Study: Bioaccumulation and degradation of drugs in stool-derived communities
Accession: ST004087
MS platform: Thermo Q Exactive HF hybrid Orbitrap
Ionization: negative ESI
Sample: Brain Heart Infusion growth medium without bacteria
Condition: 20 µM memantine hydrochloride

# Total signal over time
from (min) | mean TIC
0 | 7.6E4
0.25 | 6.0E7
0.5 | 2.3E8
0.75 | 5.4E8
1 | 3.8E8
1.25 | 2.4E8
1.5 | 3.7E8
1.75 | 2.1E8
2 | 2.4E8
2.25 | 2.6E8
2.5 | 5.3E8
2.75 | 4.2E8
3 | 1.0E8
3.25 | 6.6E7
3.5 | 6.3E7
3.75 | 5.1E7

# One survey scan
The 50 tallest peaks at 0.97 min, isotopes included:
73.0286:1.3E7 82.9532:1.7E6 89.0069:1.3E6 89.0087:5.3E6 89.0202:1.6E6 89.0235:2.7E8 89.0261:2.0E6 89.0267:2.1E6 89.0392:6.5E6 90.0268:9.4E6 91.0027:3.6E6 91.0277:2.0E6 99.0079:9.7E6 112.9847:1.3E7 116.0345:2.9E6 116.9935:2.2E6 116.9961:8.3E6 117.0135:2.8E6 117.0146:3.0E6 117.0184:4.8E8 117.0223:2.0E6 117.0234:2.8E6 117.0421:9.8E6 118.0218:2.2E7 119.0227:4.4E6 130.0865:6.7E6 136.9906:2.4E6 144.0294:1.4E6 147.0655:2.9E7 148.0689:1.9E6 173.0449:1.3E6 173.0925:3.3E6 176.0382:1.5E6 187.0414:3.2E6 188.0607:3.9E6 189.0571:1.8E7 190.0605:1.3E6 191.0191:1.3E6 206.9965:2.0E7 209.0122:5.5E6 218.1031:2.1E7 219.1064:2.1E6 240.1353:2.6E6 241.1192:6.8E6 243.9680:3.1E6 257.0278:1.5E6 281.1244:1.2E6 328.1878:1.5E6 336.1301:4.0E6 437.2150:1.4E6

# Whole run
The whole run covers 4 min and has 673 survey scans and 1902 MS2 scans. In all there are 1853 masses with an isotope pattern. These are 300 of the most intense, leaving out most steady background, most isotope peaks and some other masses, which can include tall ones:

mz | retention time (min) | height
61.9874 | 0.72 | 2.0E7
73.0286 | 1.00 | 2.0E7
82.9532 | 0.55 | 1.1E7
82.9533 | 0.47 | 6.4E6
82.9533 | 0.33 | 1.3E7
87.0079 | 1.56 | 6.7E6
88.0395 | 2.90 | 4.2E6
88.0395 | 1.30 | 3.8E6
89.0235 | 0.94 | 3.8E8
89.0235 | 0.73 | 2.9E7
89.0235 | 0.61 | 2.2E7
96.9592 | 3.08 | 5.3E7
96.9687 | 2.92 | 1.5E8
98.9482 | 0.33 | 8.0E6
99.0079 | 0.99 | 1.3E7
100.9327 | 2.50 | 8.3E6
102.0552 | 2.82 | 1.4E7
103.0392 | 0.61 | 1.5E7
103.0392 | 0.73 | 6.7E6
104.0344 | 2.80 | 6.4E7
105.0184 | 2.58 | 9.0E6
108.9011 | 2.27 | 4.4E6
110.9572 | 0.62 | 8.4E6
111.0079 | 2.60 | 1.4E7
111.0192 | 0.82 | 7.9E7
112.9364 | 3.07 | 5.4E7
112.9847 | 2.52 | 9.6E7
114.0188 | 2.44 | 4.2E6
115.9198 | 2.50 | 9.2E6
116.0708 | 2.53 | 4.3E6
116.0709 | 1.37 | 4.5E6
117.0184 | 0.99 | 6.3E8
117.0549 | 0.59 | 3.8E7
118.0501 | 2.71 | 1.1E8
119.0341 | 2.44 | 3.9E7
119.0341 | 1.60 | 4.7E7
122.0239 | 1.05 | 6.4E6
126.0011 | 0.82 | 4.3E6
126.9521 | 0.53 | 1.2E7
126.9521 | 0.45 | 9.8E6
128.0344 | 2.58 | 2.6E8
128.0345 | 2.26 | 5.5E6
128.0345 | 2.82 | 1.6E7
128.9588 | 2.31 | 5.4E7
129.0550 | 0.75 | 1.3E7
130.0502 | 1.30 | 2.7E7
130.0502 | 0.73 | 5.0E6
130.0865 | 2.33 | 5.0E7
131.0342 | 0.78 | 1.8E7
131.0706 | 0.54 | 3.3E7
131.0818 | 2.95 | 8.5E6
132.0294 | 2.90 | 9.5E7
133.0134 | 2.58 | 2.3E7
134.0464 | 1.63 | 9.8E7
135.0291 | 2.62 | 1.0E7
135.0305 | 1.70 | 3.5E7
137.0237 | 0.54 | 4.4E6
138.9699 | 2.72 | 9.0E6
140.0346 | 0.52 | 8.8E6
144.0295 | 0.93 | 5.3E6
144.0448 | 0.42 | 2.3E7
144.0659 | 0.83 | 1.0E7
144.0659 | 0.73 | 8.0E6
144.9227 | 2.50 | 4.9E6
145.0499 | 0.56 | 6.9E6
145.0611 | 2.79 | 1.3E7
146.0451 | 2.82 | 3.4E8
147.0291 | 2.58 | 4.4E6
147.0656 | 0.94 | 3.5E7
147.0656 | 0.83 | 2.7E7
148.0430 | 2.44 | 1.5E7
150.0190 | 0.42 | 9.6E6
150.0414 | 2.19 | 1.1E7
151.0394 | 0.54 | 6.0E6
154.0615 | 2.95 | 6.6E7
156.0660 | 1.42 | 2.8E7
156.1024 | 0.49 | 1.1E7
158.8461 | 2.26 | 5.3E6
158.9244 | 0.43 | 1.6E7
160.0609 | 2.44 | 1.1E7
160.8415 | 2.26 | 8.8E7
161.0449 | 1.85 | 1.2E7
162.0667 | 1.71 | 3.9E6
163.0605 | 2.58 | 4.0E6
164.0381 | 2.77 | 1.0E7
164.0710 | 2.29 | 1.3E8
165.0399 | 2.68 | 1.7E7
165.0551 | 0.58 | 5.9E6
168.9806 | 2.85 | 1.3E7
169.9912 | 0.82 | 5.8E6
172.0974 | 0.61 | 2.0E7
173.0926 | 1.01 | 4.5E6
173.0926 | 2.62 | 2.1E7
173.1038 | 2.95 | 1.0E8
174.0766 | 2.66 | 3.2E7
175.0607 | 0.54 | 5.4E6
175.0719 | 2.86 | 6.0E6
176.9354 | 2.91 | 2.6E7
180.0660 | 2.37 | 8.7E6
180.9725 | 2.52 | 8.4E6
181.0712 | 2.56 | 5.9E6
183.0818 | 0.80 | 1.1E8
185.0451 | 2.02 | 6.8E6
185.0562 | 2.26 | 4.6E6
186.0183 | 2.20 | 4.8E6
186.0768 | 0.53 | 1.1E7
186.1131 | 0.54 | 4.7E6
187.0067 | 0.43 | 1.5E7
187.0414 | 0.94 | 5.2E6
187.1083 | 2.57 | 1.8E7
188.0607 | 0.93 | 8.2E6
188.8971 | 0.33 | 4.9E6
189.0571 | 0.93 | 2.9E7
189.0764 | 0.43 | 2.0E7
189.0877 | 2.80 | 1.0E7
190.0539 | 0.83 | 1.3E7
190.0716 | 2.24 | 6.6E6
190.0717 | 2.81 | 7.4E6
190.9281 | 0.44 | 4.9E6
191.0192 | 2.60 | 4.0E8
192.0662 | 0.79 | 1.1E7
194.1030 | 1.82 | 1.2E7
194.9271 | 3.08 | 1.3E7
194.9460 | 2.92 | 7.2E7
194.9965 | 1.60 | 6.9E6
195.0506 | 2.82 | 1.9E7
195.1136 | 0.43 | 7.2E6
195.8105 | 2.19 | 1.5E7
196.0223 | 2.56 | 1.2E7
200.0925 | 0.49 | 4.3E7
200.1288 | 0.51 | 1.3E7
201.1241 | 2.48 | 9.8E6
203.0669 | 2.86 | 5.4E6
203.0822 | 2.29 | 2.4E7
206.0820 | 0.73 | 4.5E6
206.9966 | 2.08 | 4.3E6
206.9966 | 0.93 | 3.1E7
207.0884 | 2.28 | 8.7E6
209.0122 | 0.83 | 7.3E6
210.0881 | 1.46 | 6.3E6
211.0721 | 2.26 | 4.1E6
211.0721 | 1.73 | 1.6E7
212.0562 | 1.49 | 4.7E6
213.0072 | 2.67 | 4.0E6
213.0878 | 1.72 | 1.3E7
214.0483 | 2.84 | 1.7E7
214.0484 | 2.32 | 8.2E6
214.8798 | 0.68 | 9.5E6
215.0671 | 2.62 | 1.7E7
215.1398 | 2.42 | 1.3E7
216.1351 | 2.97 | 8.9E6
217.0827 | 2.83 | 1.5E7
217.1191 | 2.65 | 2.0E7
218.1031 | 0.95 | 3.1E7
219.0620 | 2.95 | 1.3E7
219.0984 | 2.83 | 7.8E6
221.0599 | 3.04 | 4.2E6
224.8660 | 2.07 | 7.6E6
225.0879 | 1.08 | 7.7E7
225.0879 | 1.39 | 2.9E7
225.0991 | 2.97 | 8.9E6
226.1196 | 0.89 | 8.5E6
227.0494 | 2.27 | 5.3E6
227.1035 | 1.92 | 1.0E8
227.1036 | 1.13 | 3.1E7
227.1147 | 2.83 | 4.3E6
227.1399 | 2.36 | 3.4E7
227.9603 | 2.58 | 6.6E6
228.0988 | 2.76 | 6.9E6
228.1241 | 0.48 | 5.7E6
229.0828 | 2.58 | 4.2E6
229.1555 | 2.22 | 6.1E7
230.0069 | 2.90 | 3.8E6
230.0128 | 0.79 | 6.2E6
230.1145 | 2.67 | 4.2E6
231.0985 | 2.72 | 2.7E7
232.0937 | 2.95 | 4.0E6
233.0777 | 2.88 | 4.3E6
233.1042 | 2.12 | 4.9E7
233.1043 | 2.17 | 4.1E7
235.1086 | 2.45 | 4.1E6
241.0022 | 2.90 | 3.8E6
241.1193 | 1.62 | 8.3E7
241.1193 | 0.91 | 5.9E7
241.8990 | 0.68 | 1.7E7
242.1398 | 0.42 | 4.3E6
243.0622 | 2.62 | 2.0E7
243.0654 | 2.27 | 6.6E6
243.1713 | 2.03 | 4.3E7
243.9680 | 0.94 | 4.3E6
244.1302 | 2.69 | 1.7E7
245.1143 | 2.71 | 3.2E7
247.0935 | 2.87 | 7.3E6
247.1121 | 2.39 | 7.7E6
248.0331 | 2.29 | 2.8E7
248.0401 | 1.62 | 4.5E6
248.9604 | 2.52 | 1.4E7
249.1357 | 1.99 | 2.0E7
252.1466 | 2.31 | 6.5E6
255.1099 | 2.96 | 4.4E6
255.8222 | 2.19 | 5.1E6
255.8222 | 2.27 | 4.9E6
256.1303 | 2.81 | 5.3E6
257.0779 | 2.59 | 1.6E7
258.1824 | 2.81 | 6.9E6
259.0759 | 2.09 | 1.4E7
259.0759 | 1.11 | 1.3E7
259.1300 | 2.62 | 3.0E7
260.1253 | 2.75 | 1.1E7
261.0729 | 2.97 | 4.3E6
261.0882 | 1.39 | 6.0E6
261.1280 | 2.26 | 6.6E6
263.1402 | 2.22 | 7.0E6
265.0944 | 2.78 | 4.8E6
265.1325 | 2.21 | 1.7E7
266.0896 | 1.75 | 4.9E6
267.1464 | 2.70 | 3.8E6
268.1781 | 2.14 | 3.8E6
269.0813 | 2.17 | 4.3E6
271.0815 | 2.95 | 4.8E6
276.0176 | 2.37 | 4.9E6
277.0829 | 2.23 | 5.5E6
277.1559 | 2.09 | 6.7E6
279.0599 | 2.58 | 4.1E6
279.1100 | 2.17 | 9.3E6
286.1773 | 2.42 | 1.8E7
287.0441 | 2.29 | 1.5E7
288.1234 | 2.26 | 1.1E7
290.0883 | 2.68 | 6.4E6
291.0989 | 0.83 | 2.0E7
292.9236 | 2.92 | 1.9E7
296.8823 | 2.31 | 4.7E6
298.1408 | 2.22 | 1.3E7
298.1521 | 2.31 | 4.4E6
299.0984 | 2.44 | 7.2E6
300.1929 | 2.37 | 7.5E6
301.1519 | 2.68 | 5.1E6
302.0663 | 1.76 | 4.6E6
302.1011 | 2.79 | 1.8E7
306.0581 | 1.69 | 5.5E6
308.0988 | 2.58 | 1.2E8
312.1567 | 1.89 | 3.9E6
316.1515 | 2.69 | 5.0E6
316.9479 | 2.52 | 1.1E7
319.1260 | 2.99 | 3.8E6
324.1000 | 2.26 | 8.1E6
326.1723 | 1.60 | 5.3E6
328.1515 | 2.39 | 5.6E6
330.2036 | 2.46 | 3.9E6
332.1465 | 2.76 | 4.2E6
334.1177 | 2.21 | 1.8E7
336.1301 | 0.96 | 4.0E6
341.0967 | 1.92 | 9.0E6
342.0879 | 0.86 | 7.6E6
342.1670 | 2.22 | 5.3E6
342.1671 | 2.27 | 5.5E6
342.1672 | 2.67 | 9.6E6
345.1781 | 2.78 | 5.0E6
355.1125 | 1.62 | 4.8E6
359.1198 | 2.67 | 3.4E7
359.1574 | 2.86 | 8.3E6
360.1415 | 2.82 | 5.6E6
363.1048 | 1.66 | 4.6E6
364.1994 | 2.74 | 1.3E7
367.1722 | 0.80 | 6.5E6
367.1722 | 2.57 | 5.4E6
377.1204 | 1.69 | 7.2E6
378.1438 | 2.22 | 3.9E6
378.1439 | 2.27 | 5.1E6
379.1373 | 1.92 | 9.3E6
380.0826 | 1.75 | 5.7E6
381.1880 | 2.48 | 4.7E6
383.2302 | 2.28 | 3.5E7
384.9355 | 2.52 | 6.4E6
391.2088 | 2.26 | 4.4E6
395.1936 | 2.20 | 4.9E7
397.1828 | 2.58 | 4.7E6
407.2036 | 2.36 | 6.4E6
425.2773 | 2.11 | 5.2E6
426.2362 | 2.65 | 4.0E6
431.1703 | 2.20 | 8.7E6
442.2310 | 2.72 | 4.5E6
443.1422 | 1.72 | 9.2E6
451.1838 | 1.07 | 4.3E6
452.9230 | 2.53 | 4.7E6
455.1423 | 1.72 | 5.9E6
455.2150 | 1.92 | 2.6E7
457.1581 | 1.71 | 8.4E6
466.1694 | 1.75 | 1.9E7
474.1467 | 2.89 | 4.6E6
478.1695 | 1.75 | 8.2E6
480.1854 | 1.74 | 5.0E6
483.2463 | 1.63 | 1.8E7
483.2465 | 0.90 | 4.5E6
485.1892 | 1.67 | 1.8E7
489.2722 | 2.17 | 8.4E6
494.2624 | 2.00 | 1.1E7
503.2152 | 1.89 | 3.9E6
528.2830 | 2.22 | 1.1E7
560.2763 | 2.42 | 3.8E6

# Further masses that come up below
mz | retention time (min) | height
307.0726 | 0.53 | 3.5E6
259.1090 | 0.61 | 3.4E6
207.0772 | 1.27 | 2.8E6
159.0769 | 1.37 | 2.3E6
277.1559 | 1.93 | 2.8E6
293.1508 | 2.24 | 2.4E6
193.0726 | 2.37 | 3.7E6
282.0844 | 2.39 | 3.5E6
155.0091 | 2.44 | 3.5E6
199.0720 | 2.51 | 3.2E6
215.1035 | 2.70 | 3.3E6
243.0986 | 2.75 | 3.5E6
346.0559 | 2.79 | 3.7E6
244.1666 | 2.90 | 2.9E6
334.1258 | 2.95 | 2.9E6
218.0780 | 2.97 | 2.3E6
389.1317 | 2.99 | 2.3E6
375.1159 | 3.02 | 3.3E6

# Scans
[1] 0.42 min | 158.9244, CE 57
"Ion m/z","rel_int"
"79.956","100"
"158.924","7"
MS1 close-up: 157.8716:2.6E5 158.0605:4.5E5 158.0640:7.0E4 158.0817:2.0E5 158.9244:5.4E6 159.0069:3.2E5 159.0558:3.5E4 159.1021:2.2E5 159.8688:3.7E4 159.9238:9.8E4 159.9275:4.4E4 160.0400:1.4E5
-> [M-H]- of CH4O3S3; best candidate, uncertain: (sulfodisulfanyl)methane, CSSS(=O)(=O)O. A better scan would help confirm this.
Candidates for CH4O3S3 [M-H]-, with the chance of each:
  (sulfodisulfanyl)methane, CSSS(=O)(=O)O (0.69)
  something else (0.31)

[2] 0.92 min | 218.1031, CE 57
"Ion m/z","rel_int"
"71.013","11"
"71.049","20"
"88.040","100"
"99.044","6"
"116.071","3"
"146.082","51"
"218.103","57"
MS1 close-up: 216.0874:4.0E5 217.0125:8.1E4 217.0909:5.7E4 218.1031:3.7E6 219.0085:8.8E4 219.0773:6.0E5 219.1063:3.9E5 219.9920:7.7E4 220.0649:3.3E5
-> C9H17NO5, seen as [M-H]-. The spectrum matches pantothenic acid, CC(C)(CO)C(O)C(=O)NCCC(=O)O (MSI level 2).
Peaks:
  71.013 = C3H3O2- (loss of C6H13NO3)
  71.049 = C4H7O- (piece *C(C)(C)CO)
  88.040 = C3H6NO2- (loss of C6H10O3)
  99.044 = C5H7O2- (loss of C4H9NO3)
  116.071 = C5H10NO2- (loss of C4H6O3)
  146.082 = C6H12NO3- (piece *NC(=O)C(O)C(C)(C)CO)
  218.103 = precursor

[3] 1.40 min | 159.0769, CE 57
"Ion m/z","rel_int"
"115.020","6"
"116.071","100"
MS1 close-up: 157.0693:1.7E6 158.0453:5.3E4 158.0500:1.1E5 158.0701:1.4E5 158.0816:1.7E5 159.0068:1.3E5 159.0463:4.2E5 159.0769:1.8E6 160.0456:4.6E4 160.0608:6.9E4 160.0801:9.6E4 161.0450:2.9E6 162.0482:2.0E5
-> [M-H]- of C6H12N2O3; best candidate, uncertain: N-carbamoyl-valine, CC(C)C(NC(N)=O)C(=O)O.
Peaks:
  116.071 = C5H10NO2- (loss of HNCO)
Candidates for C6H12N2O3 [M-H]-, with the chance of each:
  N-carbamoyl-valine, CC(C)C(NC(N)=O)C(=O)O (0.62)
  something else (0.38)

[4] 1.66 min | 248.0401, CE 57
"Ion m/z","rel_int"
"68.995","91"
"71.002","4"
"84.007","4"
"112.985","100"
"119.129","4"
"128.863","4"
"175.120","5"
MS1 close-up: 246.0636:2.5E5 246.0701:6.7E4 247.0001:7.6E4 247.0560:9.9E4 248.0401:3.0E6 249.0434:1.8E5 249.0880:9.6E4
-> [M+CF3COO]- of C5H5N5, probably Adenine, Nc1nc[nH]c2ncnc1-2. This ion alone may not settle the call.
Peaks:
  68.995 = CF3- (loss of C6H5N5O2)
  112.985 = C2F3O2- (loss of C5H5N5)

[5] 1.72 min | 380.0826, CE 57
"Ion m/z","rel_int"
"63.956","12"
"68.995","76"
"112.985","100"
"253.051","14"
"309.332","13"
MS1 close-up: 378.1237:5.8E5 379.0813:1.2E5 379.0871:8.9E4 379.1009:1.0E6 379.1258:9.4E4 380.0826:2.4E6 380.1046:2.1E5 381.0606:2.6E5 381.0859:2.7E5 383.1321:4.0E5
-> [M+CF3COO]- of C10H13N5O4, probably Adenosine, Nc1ncnc2c1ncn2C1OC(CO)C(O)C1O. This ion alone may not settle the call.
Peaks:
  68.995 = CF3-
  112.985 = C2F3O2-

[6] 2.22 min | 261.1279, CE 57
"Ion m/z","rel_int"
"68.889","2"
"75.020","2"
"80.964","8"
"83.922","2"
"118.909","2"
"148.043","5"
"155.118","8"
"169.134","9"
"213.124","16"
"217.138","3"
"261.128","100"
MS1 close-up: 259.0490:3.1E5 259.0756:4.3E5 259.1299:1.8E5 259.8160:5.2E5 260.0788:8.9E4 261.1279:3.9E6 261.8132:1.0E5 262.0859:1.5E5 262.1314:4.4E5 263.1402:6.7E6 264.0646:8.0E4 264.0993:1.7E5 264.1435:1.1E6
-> Tentatively Leu-met, CSCCC(NC(=O)C(N)CC(C)C)C(=O)O or a related isomer (C11H22N2O3S, [M-H]-).
Peaks:
  80.964 = HO3S- (loss of C11H20N2)
  148.043 = C5H10NO2S- (loss of C6H11NO)
  155.118 = C8H15N2O- (loss of C3H6O2S)
  169.134 = C9H17N2O- (loss of C2H4O2S)
  213.124 = C10H17N2O3- (loss of CH4S)
  217.138 = C10H21N2OS- (loss of CO2)
  261.128 = precursor
Candidates for C11H22N2O3S [M-H]-, with the chance of each:
  H-Ile-Met-OH, CCC(C)C(N)C(=O)NC(CCSC)C(=O)O (0.18)
  Leu-met, CSCCC(NC(=O)C(N)CC(C)C)C(=O)O (0.18)
  something else (0.64)

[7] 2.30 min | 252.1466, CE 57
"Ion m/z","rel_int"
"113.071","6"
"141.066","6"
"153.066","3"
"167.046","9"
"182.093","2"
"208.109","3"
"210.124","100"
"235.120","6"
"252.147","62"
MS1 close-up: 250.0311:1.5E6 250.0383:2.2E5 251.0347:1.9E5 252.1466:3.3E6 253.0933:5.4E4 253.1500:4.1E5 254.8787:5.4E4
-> Tentatively Verpacamide A, NC(N)=NCCCC1NC(=O)C2CCCN2C1=O or a related isomer (C11H19N5O2, [M-H]-). Likely class: Carboxylic acids and derivatives.
Peaks:
  113.071 = C5H9N2O- (loss of C6H9N3O)
  141.066 = C6H9N2O2- (loss of C5H9N3)
  210.124 = C10H16N3O2- (loss of CH2N2)
  235.120 = C11H15N4O2- (loss of NH3)
  252.147 = precursor

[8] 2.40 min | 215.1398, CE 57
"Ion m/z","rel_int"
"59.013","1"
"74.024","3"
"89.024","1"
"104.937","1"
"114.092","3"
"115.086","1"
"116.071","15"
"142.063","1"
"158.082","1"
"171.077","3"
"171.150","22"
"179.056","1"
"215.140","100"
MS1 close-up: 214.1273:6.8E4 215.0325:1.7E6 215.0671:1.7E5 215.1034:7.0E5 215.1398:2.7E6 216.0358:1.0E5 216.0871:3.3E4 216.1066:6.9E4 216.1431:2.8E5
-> Tentatively Valylvaline, CC(C)C(N)C(=O)NC(C(=O)O)C(C)C or a related isomer (C10H20N2O3, [M-H]-). The spectrum may be mixed.
Peaks:
  59.013 = C2H3O2- (loss of C8H16N2O)
  74.024 = C2H4NO2- (loss of C8H15NO)
  89.024 = C3H5O3- (loss of C7H14N2)
  114.092 = C6H12NO- (loss of C4H7NO2)
  115.086 = C5H11N2O- (loss of C5H8O2)
  116.071 = C5H10NO2- (loss of C5H9NO)
  158.082 = C7H12NO3- (loss of C3H7N)
  171.077 = C7H11N2O3- (loss of C3H8)
  171.150 = C9H19N2O- (loss of CO2)
  215.140 = precursor

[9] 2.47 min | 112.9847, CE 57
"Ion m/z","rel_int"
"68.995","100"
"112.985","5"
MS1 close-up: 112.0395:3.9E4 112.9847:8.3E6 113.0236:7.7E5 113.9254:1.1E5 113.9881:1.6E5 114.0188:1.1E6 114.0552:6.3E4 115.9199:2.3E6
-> [M-H]- of C2HF3O2, probably Trifluoroacetic acid, O=C(O)C(F)(F)F.
Peaks:
  68.995 = CF3- (loss of CO2)
  112.985 = precursor
Candidates for C2HF3O2 [M-H]-, with the chance of each:
  Trifluoroacetic acid, O=C(O)C(F)(F)F (0.82)
  something else (0.18)

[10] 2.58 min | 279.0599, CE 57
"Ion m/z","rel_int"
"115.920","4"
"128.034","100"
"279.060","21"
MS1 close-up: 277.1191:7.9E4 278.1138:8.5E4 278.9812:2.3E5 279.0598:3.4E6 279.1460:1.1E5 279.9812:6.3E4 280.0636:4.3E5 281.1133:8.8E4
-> Tentatively PyroGlu-Glu, O=C(O)CCC(NC(=O)C1CCC(=O)N1)C(=O)O or a related isomer (C10H14N2O6, [M+Na-2H]-). This ion alone may not settle the call.
Peaks:
  128.034 = C5H6NO3- (loss of C5H6NNaO3)
  279.060 = precursor

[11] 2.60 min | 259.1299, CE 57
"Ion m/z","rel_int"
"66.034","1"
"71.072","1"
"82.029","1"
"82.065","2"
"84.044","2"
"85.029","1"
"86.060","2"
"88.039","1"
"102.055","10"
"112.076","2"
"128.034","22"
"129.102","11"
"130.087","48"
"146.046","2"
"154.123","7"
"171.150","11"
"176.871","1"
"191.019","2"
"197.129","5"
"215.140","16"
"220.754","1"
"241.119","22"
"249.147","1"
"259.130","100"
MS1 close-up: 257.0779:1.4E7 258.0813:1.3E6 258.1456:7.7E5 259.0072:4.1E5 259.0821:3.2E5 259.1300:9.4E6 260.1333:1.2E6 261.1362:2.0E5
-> Tentatively Leu-Glu, CC(C)CC(N)C(=O)NC(CCC(=O)O)C(=O)O or a related isomer (C11H20N2O5, [M-H]-).
Peaks:
  82.065 = C5H8N- (loss of C6H11NO5)
  84.044 = C4H6NO- (loss of C7H13NO4)
  102.055 = C4H8NO2- (loss of C7H11NO3)
  112.076 = C6H10NO- (loss of C5H9NO4)
  128.034 = C5H6NO3- (loss of C6H13NO2)
  129.102 = C6H13N2O- (loss of C5H6O4)
  130.087 = C6H12NO2- (loss of C5H7NO3)
  154.123 = C9H16NO- (loss of C2H3NO4)
  171.150 = C9H19N2O- (loss of C2O4)
  197.129 = C10H17N2O2- (loss of CH2O3)
  215.140 = C10H19N2O3- (loss of CO2)
  241.119 = C11H17N2O4- (loss of H2O)
  259.130 = precursor
Candidates for C11H20N2O5 [M-H]-, with the chance of each:
  Leu-Glu, CC(C)CC(N)C(=O)NC(CCC(=O)O)C(=O)O (0.10)
  Isoleucylglutamate, CCC(C)C(N)C(=O)NC(CCC(=O)O)C(=O)O (0.07)
  something else (0.83)

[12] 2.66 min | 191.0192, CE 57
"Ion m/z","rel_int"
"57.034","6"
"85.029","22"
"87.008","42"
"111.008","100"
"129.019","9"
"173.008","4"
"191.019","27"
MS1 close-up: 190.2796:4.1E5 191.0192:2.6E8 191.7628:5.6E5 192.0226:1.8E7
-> Level 2: Citric acid | C6H8O7 | [M-H]- | O=C(O)CC(O)(CC(=O)O)C(=O)O No standard was run, so an isomer is possible.
Peaks:
  57.034 = C3H5O- (loss of C3H2O6)
  85.029 = C4H5O2- (loss of C2H2O5)
  87.008 = C3H3O3- (loss of C3H4O4)
  111.008 = C5H3O3- (loss of CH4O4)
  129.019 = C5H5O4- (loss of CH2O3)
  173.008 = C6H5O6- (loss of H2O)
  191.019 = precursor

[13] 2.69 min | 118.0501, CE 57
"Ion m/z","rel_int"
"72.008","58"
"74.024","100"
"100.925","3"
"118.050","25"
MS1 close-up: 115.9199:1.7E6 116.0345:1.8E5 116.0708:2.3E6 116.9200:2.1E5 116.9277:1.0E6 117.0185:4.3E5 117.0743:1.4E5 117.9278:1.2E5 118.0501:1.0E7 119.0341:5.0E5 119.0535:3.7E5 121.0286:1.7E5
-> Best structure, with high confidence: threonine, CC(O)C(N)C(=O)O (C4H9NO3, [M-H]-).
Peaks:
  72.008 = C2H2NO2- (loss of C2H6O)
  74.024 = C2H4NO2- glycinate
  118.050 = precursor
Candidates for C4H9NO3 [M-H]-, with the chance of each:
  threonine, CC(O)C(N)C(=O)O (0.93)
  something else (0.07)

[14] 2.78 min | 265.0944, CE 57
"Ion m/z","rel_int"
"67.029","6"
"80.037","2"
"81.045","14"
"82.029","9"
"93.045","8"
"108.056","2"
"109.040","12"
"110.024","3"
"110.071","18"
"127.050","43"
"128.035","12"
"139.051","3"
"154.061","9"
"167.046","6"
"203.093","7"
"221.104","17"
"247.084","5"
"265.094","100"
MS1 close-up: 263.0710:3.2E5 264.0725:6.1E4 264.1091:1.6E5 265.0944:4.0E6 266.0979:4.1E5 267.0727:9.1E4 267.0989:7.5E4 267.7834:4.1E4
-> Likely O=C1CCC(C(=O)NC(Cc2cnc[nH]2)C(=O)O)N1 or a close isomer (C11H14N4O4, [M-H]-).
Peaks:
  67.029 = C3H3N2- (loss of C8H10N2O4)
  81.045 = C4H5N2- (loss of C7H8N2O4)
  82.029 = C4H4NO- (loss of C7H9N3O3)
  93.045 = C5H5N2- (loss of C6H8N2O4)
  108.056 = C5H6N3- (loss of C6H7NO4)
  109.040 = C5H5N2O- (loss of C6H8N2O3)
  110.024 = C5H4NO2- (loss of C6H9N3O2)
  110.071 = C5H8N3- (loss of C6H5NO4)
  127.050 = C5H7N2O2- (loss of C6H6N2O2)
  128.035 = C5H6NO3- (loss of C6H7N3O)
  139.051 = C6H7N2O2- (loss of C5H6N2O2)
  154.061 = C6H8N3O2- (loss of C5H5NO2)
  167.046 = C7H7N2O3- (loss of C4H6N2O)
  203.093 = C10H11N4O- (loss of CH2O3)
  221.104 = C10H13N4O2- (loss of CO2)
  247.084 = C11H11N4O3- (loss of H2O)
  265.094 = precursor

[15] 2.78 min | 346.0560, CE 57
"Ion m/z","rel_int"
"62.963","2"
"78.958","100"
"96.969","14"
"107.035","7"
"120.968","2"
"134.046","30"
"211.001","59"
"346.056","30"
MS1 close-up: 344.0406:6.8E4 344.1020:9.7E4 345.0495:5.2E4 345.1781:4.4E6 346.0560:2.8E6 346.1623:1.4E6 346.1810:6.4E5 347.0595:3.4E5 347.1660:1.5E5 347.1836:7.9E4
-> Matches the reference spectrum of 3'-AMP. Formula C10H14N5O7P, ion [M-H]-, structure Nc1ncnc2c1ncn2C1OC(CO)C(OP(=O)(O)O)C1O.
Peaks:
  78.958 = O3P- metaphosphate
  96.969 = H2O4P- dihydrogen phosphate
  120.968 = C2H2O4P-
  346.056 = precursor

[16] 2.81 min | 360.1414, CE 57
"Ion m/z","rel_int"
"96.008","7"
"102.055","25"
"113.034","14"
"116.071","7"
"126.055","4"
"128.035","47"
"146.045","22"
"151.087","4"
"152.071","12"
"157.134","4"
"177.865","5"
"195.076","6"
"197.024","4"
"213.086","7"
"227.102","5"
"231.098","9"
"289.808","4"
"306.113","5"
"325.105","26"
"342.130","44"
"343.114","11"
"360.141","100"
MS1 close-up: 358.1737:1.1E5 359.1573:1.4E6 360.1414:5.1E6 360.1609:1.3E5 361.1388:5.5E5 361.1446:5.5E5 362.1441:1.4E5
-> Tentatively Asp-Val-Glu, CC(C)C(NC(=O)C(N)CC(=O)O)C(=O)NC(CCC(=O)O)C(=O)O or a related isomer (C14H23N3O8, [M-H]-). Likely class: Polypeptides.
Peaks:
  96.008 = C4H2NO2-
  102.055 = C4H8NO2-
  113.034 = C4H5N2O2-
  116.071 = C5H10NO2-
  126.055 = C6H8NO2-
  128.035 = C5H6NO3-
  146.045 = C5H8NO4-
  151.087 = C8H11N2O-
  152.071 = C8H10NO2-
  157.134 = C8H17N2O-
  195.076 = C9H11N2O3- (loss of C5H11NO5)
  213.086 = C9H13N2O4- (loss of C5H9NO4)
  227.102 = C10H15N2O4- (loss of C4H7NO4)
  231.098 = C9H15N2O5- (loss of C5H7NO3)
  325.105 = C14H17N2O7- (loss of H2O + NH3)
  342.130 = C14H20N3O7- (loss of H2O)
  343.114 = C14H19N2O8- (loss of NH3)
  360.141 = precursor

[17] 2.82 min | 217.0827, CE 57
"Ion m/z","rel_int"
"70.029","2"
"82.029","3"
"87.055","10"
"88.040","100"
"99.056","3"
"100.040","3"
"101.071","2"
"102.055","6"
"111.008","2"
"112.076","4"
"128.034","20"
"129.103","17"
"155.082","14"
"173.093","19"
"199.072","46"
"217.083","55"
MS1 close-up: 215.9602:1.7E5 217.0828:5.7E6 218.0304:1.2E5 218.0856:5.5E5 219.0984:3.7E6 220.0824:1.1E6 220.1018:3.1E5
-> Likely Alanine glutamate, CC(N)C(=O)NC(CCC(=O)O)C(=O)O or a close isomer (C8H14N2O5, [M-H]-).
Peaks:
  87.055 = C3H7N2O- (loss of C5H6O4)
  88.040 = C3H6NO2- (loss of C5H7NO3)
  102.055 = C4H8NO2- (loss of C4H5NO3)
  112.076 = C6H10NO- (loss of C2H3NO4)
  128.034 = C5H6NO3- (loss of C3H7NO2)
  129.103 = C6H13N2O- (loss of C2O4)
  155.082 = C7H11N2O2- (loss of CH2O3)
  173.093 = C7H13N2O3- (loss of CO2)
  199.072 = C8H11N2O4- (loss of H2O)
  217.083 = precursor

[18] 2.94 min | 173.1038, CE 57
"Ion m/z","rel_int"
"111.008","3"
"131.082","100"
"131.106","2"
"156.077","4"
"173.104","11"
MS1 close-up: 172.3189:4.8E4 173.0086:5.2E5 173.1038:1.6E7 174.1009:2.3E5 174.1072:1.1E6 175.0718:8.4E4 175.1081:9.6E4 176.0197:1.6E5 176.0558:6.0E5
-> Best structure, with high confidence: Arginine, NC(N)=NCCCC(N)C(=O)O (C6H14N4O2, [M-H]-).
Peaks:
  131.082 = C5H11N2O2- (loss of CH2N2)
  173.104 = precursor
Candidates for C6H14N4O2 [M-H]-, with the chance of each:
  Arginine, NC(N)=NCCCC(N)C(=O)O (0.92)
  something else (0.08)

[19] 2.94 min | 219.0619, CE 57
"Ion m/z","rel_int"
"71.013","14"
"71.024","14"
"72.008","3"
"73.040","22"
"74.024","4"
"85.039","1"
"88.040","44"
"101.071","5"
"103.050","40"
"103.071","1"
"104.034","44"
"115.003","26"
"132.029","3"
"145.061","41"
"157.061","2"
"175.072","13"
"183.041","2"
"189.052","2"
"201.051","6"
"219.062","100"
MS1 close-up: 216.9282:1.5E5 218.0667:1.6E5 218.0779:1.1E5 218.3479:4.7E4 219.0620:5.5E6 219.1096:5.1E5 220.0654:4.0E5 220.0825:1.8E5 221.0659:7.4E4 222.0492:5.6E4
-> Tentatively H-ser-asp-oh, NC(CO)C(=O)NC(CC(=O)O)C(=O)O or a related isomer (C7H12N2O6, [M-H]-).
Peaks:
  71.013 = C3H3O2- (loss of C4H8N2O4)
  71.024 = C2H3N2O- (loss of C5H8O5)
  72.008 = C2H2NO2- (loss of C5H9NO4)
  73.040 = C2H5N2O- (loss of C5H6O5)
  74.024 = C2H4NO2- (loss of C5H7NO4)
  88.040 = C3H6NO2- (loss of C4H5NO4)
  101.071 = C4H9N2O- (loss of C3H2O5)
  103.050 = C3H7N2O2- (loss of C4H4O4)
  104.034 = C3H6NO3- (loss of C4H5NO3)
  115.003 = C4H3O4- (loss of C3H8N2O2)
  132.029 = C4H6NO4- (loss of C3H5NO2)
  145.061 = C5H9N2O3- (loss of C2H2O3)
  175.072 = C6H11N2O4- (loss of CO2)
  183.041 = C7H7N2O4- (loss of 2 H2O)
  189.052 = C6H9N2O5- (loss of CH2O)
  201.051 = C7H9N2O5- (loss of H2O)
  219.062 = precursor

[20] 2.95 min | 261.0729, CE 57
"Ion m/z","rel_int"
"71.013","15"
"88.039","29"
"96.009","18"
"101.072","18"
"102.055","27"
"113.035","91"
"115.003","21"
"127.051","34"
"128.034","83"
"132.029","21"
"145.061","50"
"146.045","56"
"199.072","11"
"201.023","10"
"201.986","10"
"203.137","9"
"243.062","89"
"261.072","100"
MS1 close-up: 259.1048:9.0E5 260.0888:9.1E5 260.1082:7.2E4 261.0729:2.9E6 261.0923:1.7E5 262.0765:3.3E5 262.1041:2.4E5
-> [M-H]- of C9H14N2O7. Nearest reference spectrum Asp-Glu, C(=O)(O)CC(N)C(=O)NC(CCC(=O)O)C(=O)O; the fit is partial, so an isomer is as likely.
Peaks:
  96.009 = C4H2NO2- (loss of C5H11NO5)
  102.055 = C4H8NO2- (loss of C5H5NO5)
  113.035 = C4H5N2O2- (loss of C5H8O5)
  128.034 = C5H6NO3- (loss of C4H7NO4)
  146.045 = C5H8NO4- (loss of C4H5NO3)
  199.072 = C8H11N2O4- (loss of CH2O3)
  243.062 = C9H11N2O6- (loss of H2O)
  261.072 = precursor

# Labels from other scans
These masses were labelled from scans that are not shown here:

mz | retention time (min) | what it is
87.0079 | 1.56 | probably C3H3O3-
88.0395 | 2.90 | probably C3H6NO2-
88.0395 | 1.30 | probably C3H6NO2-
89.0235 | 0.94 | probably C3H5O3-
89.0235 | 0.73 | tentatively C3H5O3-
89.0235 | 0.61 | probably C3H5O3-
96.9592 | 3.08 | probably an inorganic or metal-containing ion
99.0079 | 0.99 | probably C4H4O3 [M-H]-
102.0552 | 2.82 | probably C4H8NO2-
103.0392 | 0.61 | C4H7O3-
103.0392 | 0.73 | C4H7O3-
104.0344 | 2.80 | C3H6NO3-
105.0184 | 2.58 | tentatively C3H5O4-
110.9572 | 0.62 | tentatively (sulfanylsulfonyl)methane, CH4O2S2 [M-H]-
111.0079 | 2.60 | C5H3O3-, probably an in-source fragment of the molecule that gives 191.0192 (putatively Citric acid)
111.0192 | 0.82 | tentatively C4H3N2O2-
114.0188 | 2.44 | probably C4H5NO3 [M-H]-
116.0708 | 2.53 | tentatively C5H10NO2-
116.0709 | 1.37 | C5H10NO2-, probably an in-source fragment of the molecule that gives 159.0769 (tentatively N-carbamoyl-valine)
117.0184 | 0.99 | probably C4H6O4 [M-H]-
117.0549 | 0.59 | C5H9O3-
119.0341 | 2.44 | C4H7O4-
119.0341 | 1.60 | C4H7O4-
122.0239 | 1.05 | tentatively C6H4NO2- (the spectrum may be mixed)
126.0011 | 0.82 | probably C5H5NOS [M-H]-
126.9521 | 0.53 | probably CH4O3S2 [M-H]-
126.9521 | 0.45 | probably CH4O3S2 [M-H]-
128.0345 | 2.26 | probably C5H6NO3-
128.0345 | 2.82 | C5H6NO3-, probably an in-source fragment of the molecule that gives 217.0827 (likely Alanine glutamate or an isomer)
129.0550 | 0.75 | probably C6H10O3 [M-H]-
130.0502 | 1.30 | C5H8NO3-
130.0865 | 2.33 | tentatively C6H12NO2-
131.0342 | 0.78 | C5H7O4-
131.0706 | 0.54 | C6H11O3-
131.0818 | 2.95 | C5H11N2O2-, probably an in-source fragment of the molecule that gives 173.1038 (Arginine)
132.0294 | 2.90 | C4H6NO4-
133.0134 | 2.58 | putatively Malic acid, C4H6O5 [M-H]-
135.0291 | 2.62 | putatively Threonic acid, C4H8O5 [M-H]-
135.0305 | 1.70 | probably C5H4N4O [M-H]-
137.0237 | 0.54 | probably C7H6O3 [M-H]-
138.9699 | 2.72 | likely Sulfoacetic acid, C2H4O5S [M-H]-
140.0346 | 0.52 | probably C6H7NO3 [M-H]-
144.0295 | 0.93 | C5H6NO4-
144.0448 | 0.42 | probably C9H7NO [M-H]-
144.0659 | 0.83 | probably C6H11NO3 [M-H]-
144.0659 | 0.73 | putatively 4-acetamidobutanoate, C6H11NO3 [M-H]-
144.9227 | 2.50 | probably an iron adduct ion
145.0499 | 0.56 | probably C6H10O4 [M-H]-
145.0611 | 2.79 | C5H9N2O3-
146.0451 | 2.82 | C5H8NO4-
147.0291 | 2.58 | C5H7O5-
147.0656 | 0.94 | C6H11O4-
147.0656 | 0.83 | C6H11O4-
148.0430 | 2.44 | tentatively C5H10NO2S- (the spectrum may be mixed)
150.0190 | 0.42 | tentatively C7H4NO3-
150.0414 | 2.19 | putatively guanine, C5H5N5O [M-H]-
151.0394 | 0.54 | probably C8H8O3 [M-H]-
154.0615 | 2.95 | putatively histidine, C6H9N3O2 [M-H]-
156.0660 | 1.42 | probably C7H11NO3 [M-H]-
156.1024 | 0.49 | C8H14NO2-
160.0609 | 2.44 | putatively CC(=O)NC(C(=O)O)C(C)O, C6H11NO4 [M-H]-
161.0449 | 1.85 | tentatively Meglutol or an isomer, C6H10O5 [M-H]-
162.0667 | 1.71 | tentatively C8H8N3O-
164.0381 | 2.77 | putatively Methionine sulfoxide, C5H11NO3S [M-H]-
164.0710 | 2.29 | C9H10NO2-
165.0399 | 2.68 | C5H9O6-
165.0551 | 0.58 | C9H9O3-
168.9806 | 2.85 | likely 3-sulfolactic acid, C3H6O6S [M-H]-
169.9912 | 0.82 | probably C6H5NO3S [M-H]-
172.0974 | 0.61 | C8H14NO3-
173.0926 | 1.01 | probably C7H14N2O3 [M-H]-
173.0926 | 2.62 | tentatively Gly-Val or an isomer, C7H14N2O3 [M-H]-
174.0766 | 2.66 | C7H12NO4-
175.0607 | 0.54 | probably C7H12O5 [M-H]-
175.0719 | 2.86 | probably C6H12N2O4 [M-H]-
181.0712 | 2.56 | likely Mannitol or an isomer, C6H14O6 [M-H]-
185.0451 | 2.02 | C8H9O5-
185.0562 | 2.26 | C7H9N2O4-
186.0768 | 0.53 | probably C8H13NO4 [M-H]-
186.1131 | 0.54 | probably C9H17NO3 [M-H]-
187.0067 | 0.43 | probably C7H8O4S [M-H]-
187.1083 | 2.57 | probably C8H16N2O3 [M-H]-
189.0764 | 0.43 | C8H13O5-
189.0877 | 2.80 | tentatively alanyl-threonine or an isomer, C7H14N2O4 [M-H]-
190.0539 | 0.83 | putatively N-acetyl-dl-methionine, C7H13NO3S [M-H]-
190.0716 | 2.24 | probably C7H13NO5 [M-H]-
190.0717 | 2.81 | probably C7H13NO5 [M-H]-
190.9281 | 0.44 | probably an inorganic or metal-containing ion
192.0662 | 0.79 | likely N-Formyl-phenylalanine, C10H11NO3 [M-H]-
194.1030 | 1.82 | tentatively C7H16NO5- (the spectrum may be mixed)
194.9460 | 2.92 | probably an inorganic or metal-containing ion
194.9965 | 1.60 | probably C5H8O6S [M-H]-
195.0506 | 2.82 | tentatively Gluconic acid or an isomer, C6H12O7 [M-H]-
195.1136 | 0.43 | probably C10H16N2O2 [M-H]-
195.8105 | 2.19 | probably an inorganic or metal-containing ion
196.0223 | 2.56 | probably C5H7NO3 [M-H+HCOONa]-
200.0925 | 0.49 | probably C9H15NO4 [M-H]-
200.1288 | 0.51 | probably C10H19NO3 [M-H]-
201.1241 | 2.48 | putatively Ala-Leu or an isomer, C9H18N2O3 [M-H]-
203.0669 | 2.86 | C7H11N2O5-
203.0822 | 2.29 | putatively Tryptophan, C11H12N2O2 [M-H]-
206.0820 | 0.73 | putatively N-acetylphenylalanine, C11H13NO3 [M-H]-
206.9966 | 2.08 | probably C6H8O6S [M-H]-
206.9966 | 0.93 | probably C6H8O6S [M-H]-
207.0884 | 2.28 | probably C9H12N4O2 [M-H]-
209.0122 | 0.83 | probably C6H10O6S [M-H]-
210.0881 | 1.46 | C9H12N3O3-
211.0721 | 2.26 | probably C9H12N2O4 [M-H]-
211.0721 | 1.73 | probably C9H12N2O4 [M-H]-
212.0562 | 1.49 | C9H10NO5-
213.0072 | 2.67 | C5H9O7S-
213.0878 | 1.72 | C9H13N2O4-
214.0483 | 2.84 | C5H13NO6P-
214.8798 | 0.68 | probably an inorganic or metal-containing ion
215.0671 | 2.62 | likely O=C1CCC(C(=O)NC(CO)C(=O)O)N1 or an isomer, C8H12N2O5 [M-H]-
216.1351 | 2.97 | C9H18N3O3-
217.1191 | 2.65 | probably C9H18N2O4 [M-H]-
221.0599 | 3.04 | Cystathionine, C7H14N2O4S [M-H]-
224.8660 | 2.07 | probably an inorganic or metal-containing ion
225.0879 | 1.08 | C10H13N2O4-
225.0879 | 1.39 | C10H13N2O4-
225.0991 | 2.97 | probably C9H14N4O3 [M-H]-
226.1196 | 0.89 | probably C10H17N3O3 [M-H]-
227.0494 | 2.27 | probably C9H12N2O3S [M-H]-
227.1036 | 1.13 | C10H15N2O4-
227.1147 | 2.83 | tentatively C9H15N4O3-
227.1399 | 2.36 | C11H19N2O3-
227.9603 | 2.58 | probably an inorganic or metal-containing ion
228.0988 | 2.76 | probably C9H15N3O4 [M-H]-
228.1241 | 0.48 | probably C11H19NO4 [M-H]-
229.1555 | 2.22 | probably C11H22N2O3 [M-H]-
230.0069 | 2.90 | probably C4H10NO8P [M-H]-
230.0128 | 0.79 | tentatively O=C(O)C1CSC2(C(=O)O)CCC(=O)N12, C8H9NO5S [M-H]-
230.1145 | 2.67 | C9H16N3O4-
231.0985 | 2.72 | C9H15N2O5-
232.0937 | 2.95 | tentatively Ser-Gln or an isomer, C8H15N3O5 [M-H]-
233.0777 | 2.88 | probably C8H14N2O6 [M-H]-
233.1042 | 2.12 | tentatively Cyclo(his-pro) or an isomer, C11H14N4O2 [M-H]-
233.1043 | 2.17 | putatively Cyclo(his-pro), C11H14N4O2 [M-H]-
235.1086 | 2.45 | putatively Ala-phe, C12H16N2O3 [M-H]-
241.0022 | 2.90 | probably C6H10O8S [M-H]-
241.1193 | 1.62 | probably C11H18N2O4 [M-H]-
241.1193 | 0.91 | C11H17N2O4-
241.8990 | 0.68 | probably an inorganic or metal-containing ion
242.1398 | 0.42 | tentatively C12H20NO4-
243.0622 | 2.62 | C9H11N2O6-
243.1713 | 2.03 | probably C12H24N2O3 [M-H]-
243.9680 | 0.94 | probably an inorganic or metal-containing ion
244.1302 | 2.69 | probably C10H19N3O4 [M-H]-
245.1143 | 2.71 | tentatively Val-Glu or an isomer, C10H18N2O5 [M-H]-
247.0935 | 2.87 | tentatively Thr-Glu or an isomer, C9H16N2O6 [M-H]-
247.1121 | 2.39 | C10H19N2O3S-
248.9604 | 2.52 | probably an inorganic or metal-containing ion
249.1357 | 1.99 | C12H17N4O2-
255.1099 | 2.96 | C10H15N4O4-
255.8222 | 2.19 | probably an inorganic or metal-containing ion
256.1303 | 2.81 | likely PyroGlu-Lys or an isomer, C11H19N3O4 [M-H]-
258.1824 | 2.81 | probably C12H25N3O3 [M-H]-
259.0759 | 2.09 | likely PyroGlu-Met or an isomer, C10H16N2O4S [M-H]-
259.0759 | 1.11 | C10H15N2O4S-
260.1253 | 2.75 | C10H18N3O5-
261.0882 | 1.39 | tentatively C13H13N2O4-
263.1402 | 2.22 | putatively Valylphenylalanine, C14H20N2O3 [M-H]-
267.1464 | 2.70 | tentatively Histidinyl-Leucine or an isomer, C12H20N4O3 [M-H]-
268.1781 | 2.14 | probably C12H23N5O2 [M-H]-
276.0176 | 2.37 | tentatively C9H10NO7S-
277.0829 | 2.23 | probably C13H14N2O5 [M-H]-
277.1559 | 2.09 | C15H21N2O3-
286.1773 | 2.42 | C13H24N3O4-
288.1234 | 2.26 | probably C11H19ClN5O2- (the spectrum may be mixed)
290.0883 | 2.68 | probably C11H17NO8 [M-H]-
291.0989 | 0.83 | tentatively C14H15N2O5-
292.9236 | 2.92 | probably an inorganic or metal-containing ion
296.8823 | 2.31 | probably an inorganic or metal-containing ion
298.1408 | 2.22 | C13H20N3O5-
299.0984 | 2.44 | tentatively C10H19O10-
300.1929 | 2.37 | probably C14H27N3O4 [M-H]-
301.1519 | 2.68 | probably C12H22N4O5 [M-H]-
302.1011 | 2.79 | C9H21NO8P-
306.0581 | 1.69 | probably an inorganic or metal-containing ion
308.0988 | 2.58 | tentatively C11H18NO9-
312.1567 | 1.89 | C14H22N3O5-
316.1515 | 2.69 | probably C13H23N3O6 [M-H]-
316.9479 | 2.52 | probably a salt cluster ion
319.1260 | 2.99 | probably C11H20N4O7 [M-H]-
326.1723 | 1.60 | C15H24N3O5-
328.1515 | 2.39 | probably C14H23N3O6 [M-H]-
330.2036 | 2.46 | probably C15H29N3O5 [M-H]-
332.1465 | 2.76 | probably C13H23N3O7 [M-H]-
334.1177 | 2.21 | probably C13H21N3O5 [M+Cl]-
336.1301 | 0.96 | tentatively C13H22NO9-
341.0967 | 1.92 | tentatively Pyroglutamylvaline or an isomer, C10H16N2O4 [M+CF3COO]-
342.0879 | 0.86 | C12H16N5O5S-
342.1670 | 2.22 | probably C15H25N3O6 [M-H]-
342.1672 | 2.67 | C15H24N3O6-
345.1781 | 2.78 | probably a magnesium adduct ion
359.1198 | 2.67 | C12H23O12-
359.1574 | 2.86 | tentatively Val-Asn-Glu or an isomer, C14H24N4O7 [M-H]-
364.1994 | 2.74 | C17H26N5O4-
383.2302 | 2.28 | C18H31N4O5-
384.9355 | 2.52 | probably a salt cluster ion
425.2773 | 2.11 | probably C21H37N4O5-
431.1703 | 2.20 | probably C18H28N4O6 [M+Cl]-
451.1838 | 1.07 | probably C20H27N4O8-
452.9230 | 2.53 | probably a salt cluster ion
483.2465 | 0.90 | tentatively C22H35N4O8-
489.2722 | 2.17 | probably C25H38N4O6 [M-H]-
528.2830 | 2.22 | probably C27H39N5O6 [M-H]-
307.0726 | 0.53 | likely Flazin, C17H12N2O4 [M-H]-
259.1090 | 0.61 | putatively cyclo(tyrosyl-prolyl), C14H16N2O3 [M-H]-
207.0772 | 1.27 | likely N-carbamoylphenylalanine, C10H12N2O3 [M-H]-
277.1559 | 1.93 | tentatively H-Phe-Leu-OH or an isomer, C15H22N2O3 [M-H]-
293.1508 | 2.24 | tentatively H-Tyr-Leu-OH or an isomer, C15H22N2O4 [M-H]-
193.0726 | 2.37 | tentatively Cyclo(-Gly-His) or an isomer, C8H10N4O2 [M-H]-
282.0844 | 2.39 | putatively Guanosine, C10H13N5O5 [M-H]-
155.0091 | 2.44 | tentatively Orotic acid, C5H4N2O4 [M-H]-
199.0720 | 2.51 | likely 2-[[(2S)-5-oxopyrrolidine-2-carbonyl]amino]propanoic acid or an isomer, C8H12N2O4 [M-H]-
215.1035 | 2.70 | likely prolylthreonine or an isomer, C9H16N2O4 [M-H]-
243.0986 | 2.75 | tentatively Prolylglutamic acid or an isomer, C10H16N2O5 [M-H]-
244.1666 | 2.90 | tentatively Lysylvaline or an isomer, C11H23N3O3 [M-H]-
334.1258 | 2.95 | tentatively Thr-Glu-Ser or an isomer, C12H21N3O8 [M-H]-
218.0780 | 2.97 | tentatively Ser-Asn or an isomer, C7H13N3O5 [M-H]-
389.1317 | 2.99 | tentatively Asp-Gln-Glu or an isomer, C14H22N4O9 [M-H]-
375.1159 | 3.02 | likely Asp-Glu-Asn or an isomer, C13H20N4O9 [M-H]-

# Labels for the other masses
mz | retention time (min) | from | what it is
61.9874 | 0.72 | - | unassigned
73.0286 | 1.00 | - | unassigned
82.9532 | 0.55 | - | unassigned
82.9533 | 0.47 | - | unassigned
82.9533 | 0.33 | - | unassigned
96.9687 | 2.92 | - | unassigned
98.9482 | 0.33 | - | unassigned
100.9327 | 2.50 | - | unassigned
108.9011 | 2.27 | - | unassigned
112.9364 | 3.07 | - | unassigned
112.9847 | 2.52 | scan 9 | likely Trifluoroacetic acid, C2HF3O2 [M-H]-, usually a lab contaminant
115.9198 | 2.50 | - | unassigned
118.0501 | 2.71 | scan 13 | threonine, C4H9NO3 [M-H]-
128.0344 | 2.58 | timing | probably [M-H]- of the molecule that gives 196.0223 (C5H7NO3)
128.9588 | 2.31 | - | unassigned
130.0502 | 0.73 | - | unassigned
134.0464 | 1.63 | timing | probably [M-H]- of the molecule that gives 248.0401 (likely Adenine)
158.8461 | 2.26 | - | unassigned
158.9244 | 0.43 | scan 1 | tentatively (sulfodisulfanyl)methane, CH4O3S3 [M-H]-
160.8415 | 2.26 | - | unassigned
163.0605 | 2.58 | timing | probably [M-H-H2O]- of the molecule that gives 181.0712 (likely Mannitol or an isomer)
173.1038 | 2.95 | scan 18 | Arginine, C6H14N4O2 [M-H]-
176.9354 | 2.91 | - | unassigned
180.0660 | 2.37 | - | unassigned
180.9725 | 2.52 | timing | probably [M-H+HCOONa]- of the molecule that gives 112.9847 (likely Trifluoroacetic acid), usually a lab contaminant
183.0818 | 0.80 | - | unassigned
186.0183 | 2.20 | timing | probably [M+Cl]- of the molecule that gives 150.0414 (putatively guanine)
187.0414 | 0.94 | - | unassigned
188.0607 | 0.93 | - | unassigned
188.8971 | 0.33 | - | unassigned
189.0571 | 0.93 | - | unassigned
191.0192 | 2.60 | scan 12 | putatively Citric acid, C6H8O7 [M-H]-
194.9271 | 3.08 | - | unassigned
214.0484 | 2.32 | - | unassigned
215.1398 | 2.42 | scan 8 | tentatively Valylvaline or an isomer, C10H20N2O3 [M-H]- (the spectrum may be mixed)
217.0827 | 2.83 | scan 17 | likely Alanine glutamate or an isomer, C8H14N2O5 [M-H]-
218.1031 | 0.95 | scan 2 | putatively pantothenic acid, C9H17NO5 [M-H]-
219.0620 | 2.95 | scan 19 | tentatively H-ser-asp-oh or an isomer, C7H12N2O6 [M-H]-
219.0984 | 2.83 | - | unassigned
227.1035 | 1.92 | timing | probably [M-H]- of the molecule that gives 341.0967 (tentatively Pyroglutamylvaline or an isomer)
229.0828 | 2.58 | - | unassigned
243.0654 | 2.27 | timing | probably [M+Cl]- of the molecule that gives 207.0884 (C9H12N4O2)
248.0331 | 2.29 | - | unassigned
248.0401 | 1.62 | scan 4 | likely Adenine, C5H5N5 [M+CF3COO]-
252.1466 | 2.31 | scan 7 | tentatively Verpacamide A or an isomer, C11H19N5O2 [M-H]-
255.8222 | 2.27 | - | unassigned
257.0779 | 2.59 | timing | probably [M-H]- of the molecule that gives 279.0599 (tentatively PyroGlu-Glu or an isomer)
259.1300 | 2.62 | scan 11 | tentatively Leu-Glu or an isomer, C11H20N2O5 [M-H]-
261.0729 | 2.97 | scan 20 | tentatively Asp-Glu or an isomer, C9H14N2O7 [M-H]-
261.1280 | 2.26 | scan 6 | tentatively Leu-met or an isomer, C11H22N2O3S [M-H]-
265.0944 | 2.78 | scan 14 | likely O=C1CCC(C(=O)NC(Cc2cnc[nH]2)C(=O)O)N1 or an isomer, C11H14N4O4 [M-H]-
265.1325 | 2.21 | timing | probably [M+Cl]- of the molecule that gives 229.1555 (C11H22N2O3)
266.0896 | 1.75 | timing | probably [M-H]- of the molecule that gives 380.0826 (likely Adenosine)
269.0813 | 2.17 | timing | probably [M+Cl]- of the molecule that gives 233.1043 (putatively Cyclo(his-pro))
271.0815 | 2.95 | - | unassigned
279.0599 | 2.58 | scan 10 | tentatively PyroGlu-Glu or an isomer, C10H14N2O6 [M+Na-2H]-
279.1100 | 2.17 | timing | probably [M+HCOO]- of the molecule that gives 233.1043 (putatively Cyclo(his-pro))
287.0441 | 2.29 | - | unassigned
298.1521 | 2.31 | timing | probably [M+HCOO]- of the molecule that gives 252.1466 (tentatively Verpacamide A or an isomer)
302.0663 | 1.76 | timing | probably [M+Cl]- of the molecule that gives 380.0826 (likely Adenosine)
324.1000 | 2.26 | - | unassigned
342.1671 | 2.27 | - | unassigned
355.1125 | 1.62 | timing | probably [M+CF3COO]- of the molecule that gives 241.1193 (C11H18N2O4)
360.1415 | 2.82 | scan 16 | tentatively Asp-Val-Glu or an isomer, C14H23N3O8 [M-H]-
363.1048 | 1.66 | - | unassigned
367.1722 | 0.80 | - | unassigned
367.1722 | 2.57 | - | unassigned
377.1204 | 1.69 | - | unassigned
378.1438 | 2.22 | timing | probably [M+Cl]- of the molecule that gives 342.1670 (C15H25N3O6)
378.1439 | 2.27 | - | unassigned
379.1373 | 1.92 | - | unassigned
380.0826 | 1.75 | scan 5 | likely Adenosine, C10H13N5O4 [M+CF3COO]-
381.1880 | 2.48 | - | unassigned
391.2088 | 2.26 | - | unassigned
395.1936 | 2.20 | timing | probably [M-H]- of the molecule that gives 431.1703 (C18H28N4O6)
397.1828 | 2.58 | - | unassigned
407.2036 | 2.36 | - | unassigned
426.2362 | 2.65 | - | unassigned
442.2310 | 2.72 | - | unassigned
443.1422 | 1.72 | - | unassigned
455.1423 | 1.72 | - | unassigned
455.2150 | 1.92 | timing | probably [2M-H]- of the molecule that gives 341.0967 (tentatively Pyroglutamylvaline or an isomer)
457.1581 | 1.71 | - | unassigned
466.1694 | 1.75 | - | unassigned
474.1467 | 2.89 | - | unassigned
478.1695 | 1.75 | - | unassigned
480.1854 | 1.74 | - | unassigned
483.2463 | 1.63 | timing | probably [2M-H]- of the molecule that gives 241.1193 (C11H18N2O4)
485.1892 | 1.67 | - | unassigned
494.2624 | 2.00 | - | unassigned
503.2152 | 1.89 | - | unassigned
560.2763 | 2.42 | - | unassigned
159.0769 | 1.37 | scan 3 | tentatively N-carbamoyl-valine, C6H12N2O3 [M-H]-
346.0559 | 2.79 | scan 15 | putatively 3'-AMP, C10H14N5O7P [M-H]-

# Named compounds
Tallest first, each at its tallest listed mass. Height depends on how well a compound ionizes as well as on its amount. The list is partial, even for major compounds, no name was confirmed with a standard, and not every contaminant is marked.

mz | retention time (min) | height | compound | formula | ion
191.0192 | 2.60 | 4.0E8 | putatively Citric acid | C6H8O7 | [M-H]-
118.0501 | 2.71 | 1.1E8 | threonine | C4H9NO3 | [M-H]-
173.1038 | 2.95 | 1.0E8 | Arginine | C6H14N4O2 | [M-H]-
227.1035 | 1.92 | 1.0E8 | tentatively Pyroglutamylvaline or an isomer | C10H16N2O4 | probably [M-H]-
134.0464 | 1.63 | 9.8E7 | likely Adenine | C5H5N5 | probably [M-H]-
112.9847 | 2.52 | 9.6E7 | likely Trifluoroacetic acid, usually a lab contaminant | C2HF3O2 | [M-H]-
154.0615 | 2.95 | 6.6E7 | putatively histidine | C6H9N3O2 | [M-H]-
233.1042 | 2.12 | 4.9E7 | tentatively Cyclo(his-pro) or an isomer | C11H14N4O2 | [M-H]-
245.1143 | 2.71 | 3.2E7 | tentatively Val-Glu or an isomer | C10H18N2O5 | [M-H]-
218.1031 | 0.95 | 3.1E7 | putatively pantothenic acid | C9H17NO5 | [M-H]-
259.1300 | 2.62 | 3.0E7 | tentatively Leu-Glu or an isomer | C11H20N2O5 | [M-H]-
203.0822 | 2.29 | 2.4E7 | putatively Tryptophan | C11H12N2O2 | [M-H]-
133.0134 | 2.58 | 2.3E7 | putatively Malic acid | C4H6O5 | [M-H]-
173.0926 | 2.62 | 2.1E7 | tentatively Gly-Val or an isomer | C7H14N2O3 | [M-H]-
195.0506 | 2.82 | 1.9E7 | tentatively Gluconic acid or an isomer | C6H12O7 | [M-H]-
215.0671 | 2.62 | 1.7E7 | likely O=C1CCC(C(=O)NC(CO)C(=O)O)N1 or an isomer | C8H12N2O5 | [M-H]-
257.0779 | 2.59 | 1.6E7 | tentatively PyroGlu-Glu or an isomer | C10H14N2O6 | probably [M-H]-
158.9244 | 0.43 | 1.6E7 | tentatively (sulfodisulfanyl)methane | CH4O3S3 | [M-H]-
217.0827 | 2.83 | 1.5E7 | likely Alanine glutamate or an isomer | C8H14N2O5 | [M-H]-
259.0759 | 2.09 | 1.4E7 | likely PyroGlu-Met or an isomer | C10H16N2O4S | [M-H]-
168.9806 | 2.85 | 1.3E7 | likely 3-sulfolactic acid | C3H6O6S | [M-H]-
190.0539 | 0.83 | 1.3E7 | putatively N-acetyl-dl-methionine | C7H13NO3S | [M-H]-
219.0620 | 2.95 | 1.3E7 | tentatively H-ser-asp-oh or an isomer | C7H12N2O6 | [M-H]-
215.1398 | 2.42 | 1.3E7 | tentatively Valylvaline or an isomer (the spectrum may be mixed) | C10H20N2O3 | [M-H]-
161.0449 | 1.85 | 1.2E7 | tentatively Meglutol or an isomer | C6H10O5 | [M-H]-
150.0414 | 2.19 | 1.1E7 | putatively guanine | C5H5N5O | [M-H]-
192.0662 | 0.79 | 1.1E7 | likely N-Formyl-phenylalanine | C10H11NO3 | [M-H]-
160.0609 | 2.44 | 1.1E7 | putatively CC(=O)NC(C(=O)O)C(C)O | C6H11NO4 | [M-H]-
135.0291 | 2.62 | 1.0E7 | putatively Threonic acid | C4H8O5 | [M-H]-
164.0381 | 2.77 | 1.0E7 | putatively Methionine sulfoxide | C5H11NO3S | [M-H]-
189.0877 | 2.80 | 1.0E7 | tentatively alanyl-threonine or an isomer | C7H14N2O4 | [M-H]-
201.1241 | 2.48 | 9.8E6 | putatively Ala-Leu or an isomer | C9H18N2O3 | [M-H]-
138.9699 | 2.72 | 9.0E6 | likely Sulfoacetic acid | C2H4O5S | [M-H]-
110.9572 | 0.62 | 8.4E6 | tentatively (sulfanylsulfonyl)methane | CH4O2S2 | [M-H]-
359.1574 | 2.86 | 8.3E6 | tentatively Val-Asn-Glu or an isomer | C14H24N4O7 | [M-H]-
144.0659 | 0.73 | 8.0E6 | putatively 4-acetamidobutanoate | C6H11NO3 | [M-H]-
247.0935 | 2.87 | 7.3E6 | tentatively Thr-Glu or an isomer | C9H16N2O6 | [M-H]-
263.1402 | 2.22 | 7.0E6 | putatively Valylphenylalanine | C14H20N2O3 | [M-H]-
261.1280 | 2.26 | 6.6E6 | tentatively Leu-met or an isomer | C11H22N2O3S | [M-H]-
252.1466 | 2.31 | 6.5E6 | tentatively Verpacamide A or an isomer | C11H19N5O2 | [M-H]-
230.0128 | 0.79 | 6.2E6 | tentatively O=C(O)C1CSC2(C(=O)O)CCC(=O)N12 | C8H9NO5S | [M-H]-
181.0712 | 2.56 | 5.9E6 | likely Mannitol or an isomer | C6H14O6 | [M-H]-
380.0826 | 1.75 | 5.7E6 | likely Adenosine | C10H13N5O4 | [M+CF3COO]-
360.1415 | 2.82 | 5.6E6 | tentatively Asp-Val-Glu or an isomer | C14H23N3O8 | [M-H]-
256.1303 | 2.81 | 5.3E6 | likely PyroGlu-Lys or an isomer | C11H19N3O4 | [M-H]-
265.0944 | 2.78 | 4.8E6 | likely O=C1CCC(C(=O)NC(Cc2cnc[nH]2)C(=O)O)N1 or an isomer | C11H14N4O4 | [M-H]-
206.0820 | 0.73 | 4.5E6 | putatively N-acetylphenylalanine | C11H13NO3 | [M-H]-
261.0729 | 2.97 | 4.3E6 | tentatively Asp-Glu or an isomer | C9H14N2O7 | [M-H]-
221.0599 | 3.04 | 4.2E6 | Cystathionine | C7H14N2O4S | [M-H]-
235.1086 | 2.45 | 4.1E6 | putatively Ala-phe | C12H16N2O3 | [M-H]-
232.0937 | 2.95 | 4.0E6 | tentatively Ser-Gln or an isomer | C8H15N3O5 | [M-H]-
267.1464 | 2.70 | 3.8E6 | tentatively Histidinyl-Leucine or an isomer | C12H20N4O3 | [M-H]-
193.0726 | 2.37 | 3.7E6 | tentatively Cyclo(-Gly-His) or an isomer | C8H10N4O2 | [M-H]-
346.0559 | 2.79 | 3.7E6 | putatively 3'-AMP | C10H14N5O7P | [M-H]-
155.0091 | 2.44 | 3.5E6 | tentatively Orotic acid | C5H4N2O4 | [M-H]-
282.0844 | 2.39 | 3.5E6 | putatively Guanosine | C10H13N5O5 | [M-H]-
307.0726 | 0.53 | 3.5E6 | likely Flazin | C17H12N2O4 | [M-H]-
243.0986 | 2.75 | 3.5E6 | tentatively Prolylglutamic acid or an isomer | C10H16N2O5 | [M-H]-
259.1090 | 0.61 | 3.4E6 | putatively cyclo(tyrosyl-prolyl) | C14H16N2O3 | [M-H]-
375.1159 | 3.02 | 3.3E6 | likely Asp-Glu-Asn or an isomer | C13H20N4O9 | [M-H]-
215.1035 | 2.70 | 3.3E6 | likely prolylthreonine or an isomer | C9H16N2O4 | [M-H]-
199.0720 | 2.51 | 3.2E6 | likely 2-[[(2S)-5-oxopyrrolidine-2-carbonyl]amino]propanoic acid or an isomer | C8H12N2O4 | [M-H]-
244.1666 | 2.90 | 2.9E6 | tentatively Lysylvaline or an isomer | C11H23N3O3 | [M-H]-
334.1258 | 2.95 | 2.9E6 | tentatively Thr-Glu-Ser or an isomer | C12H21N3O8 | [M-H]-
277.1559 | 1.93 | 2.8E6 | tentatively H-Phe-Leu-OH or an isomer | C15H22N2O3 | [M-H]-
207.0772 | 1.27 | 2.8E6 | likely N-carbamoylphenylalanine | C10H12N2O3 | [M-H]-
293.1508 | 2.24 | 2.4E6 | tentatively H-Tyr-Leu-OH or an isomer | C15H22N2O4 | [M-H]-
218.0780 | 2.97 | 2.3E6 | tentatively Ser-Asn or an isomer | C7H13N3O5 | [M-H]-
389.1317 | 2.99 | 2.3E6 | tentatively Asp-Gln-Glu or an isomer | C14H22N4O9 | [M-H]-
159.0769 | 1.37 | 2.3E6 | tentatively N-carbamoyl-valine | C6H12N2O3 | [M-H]-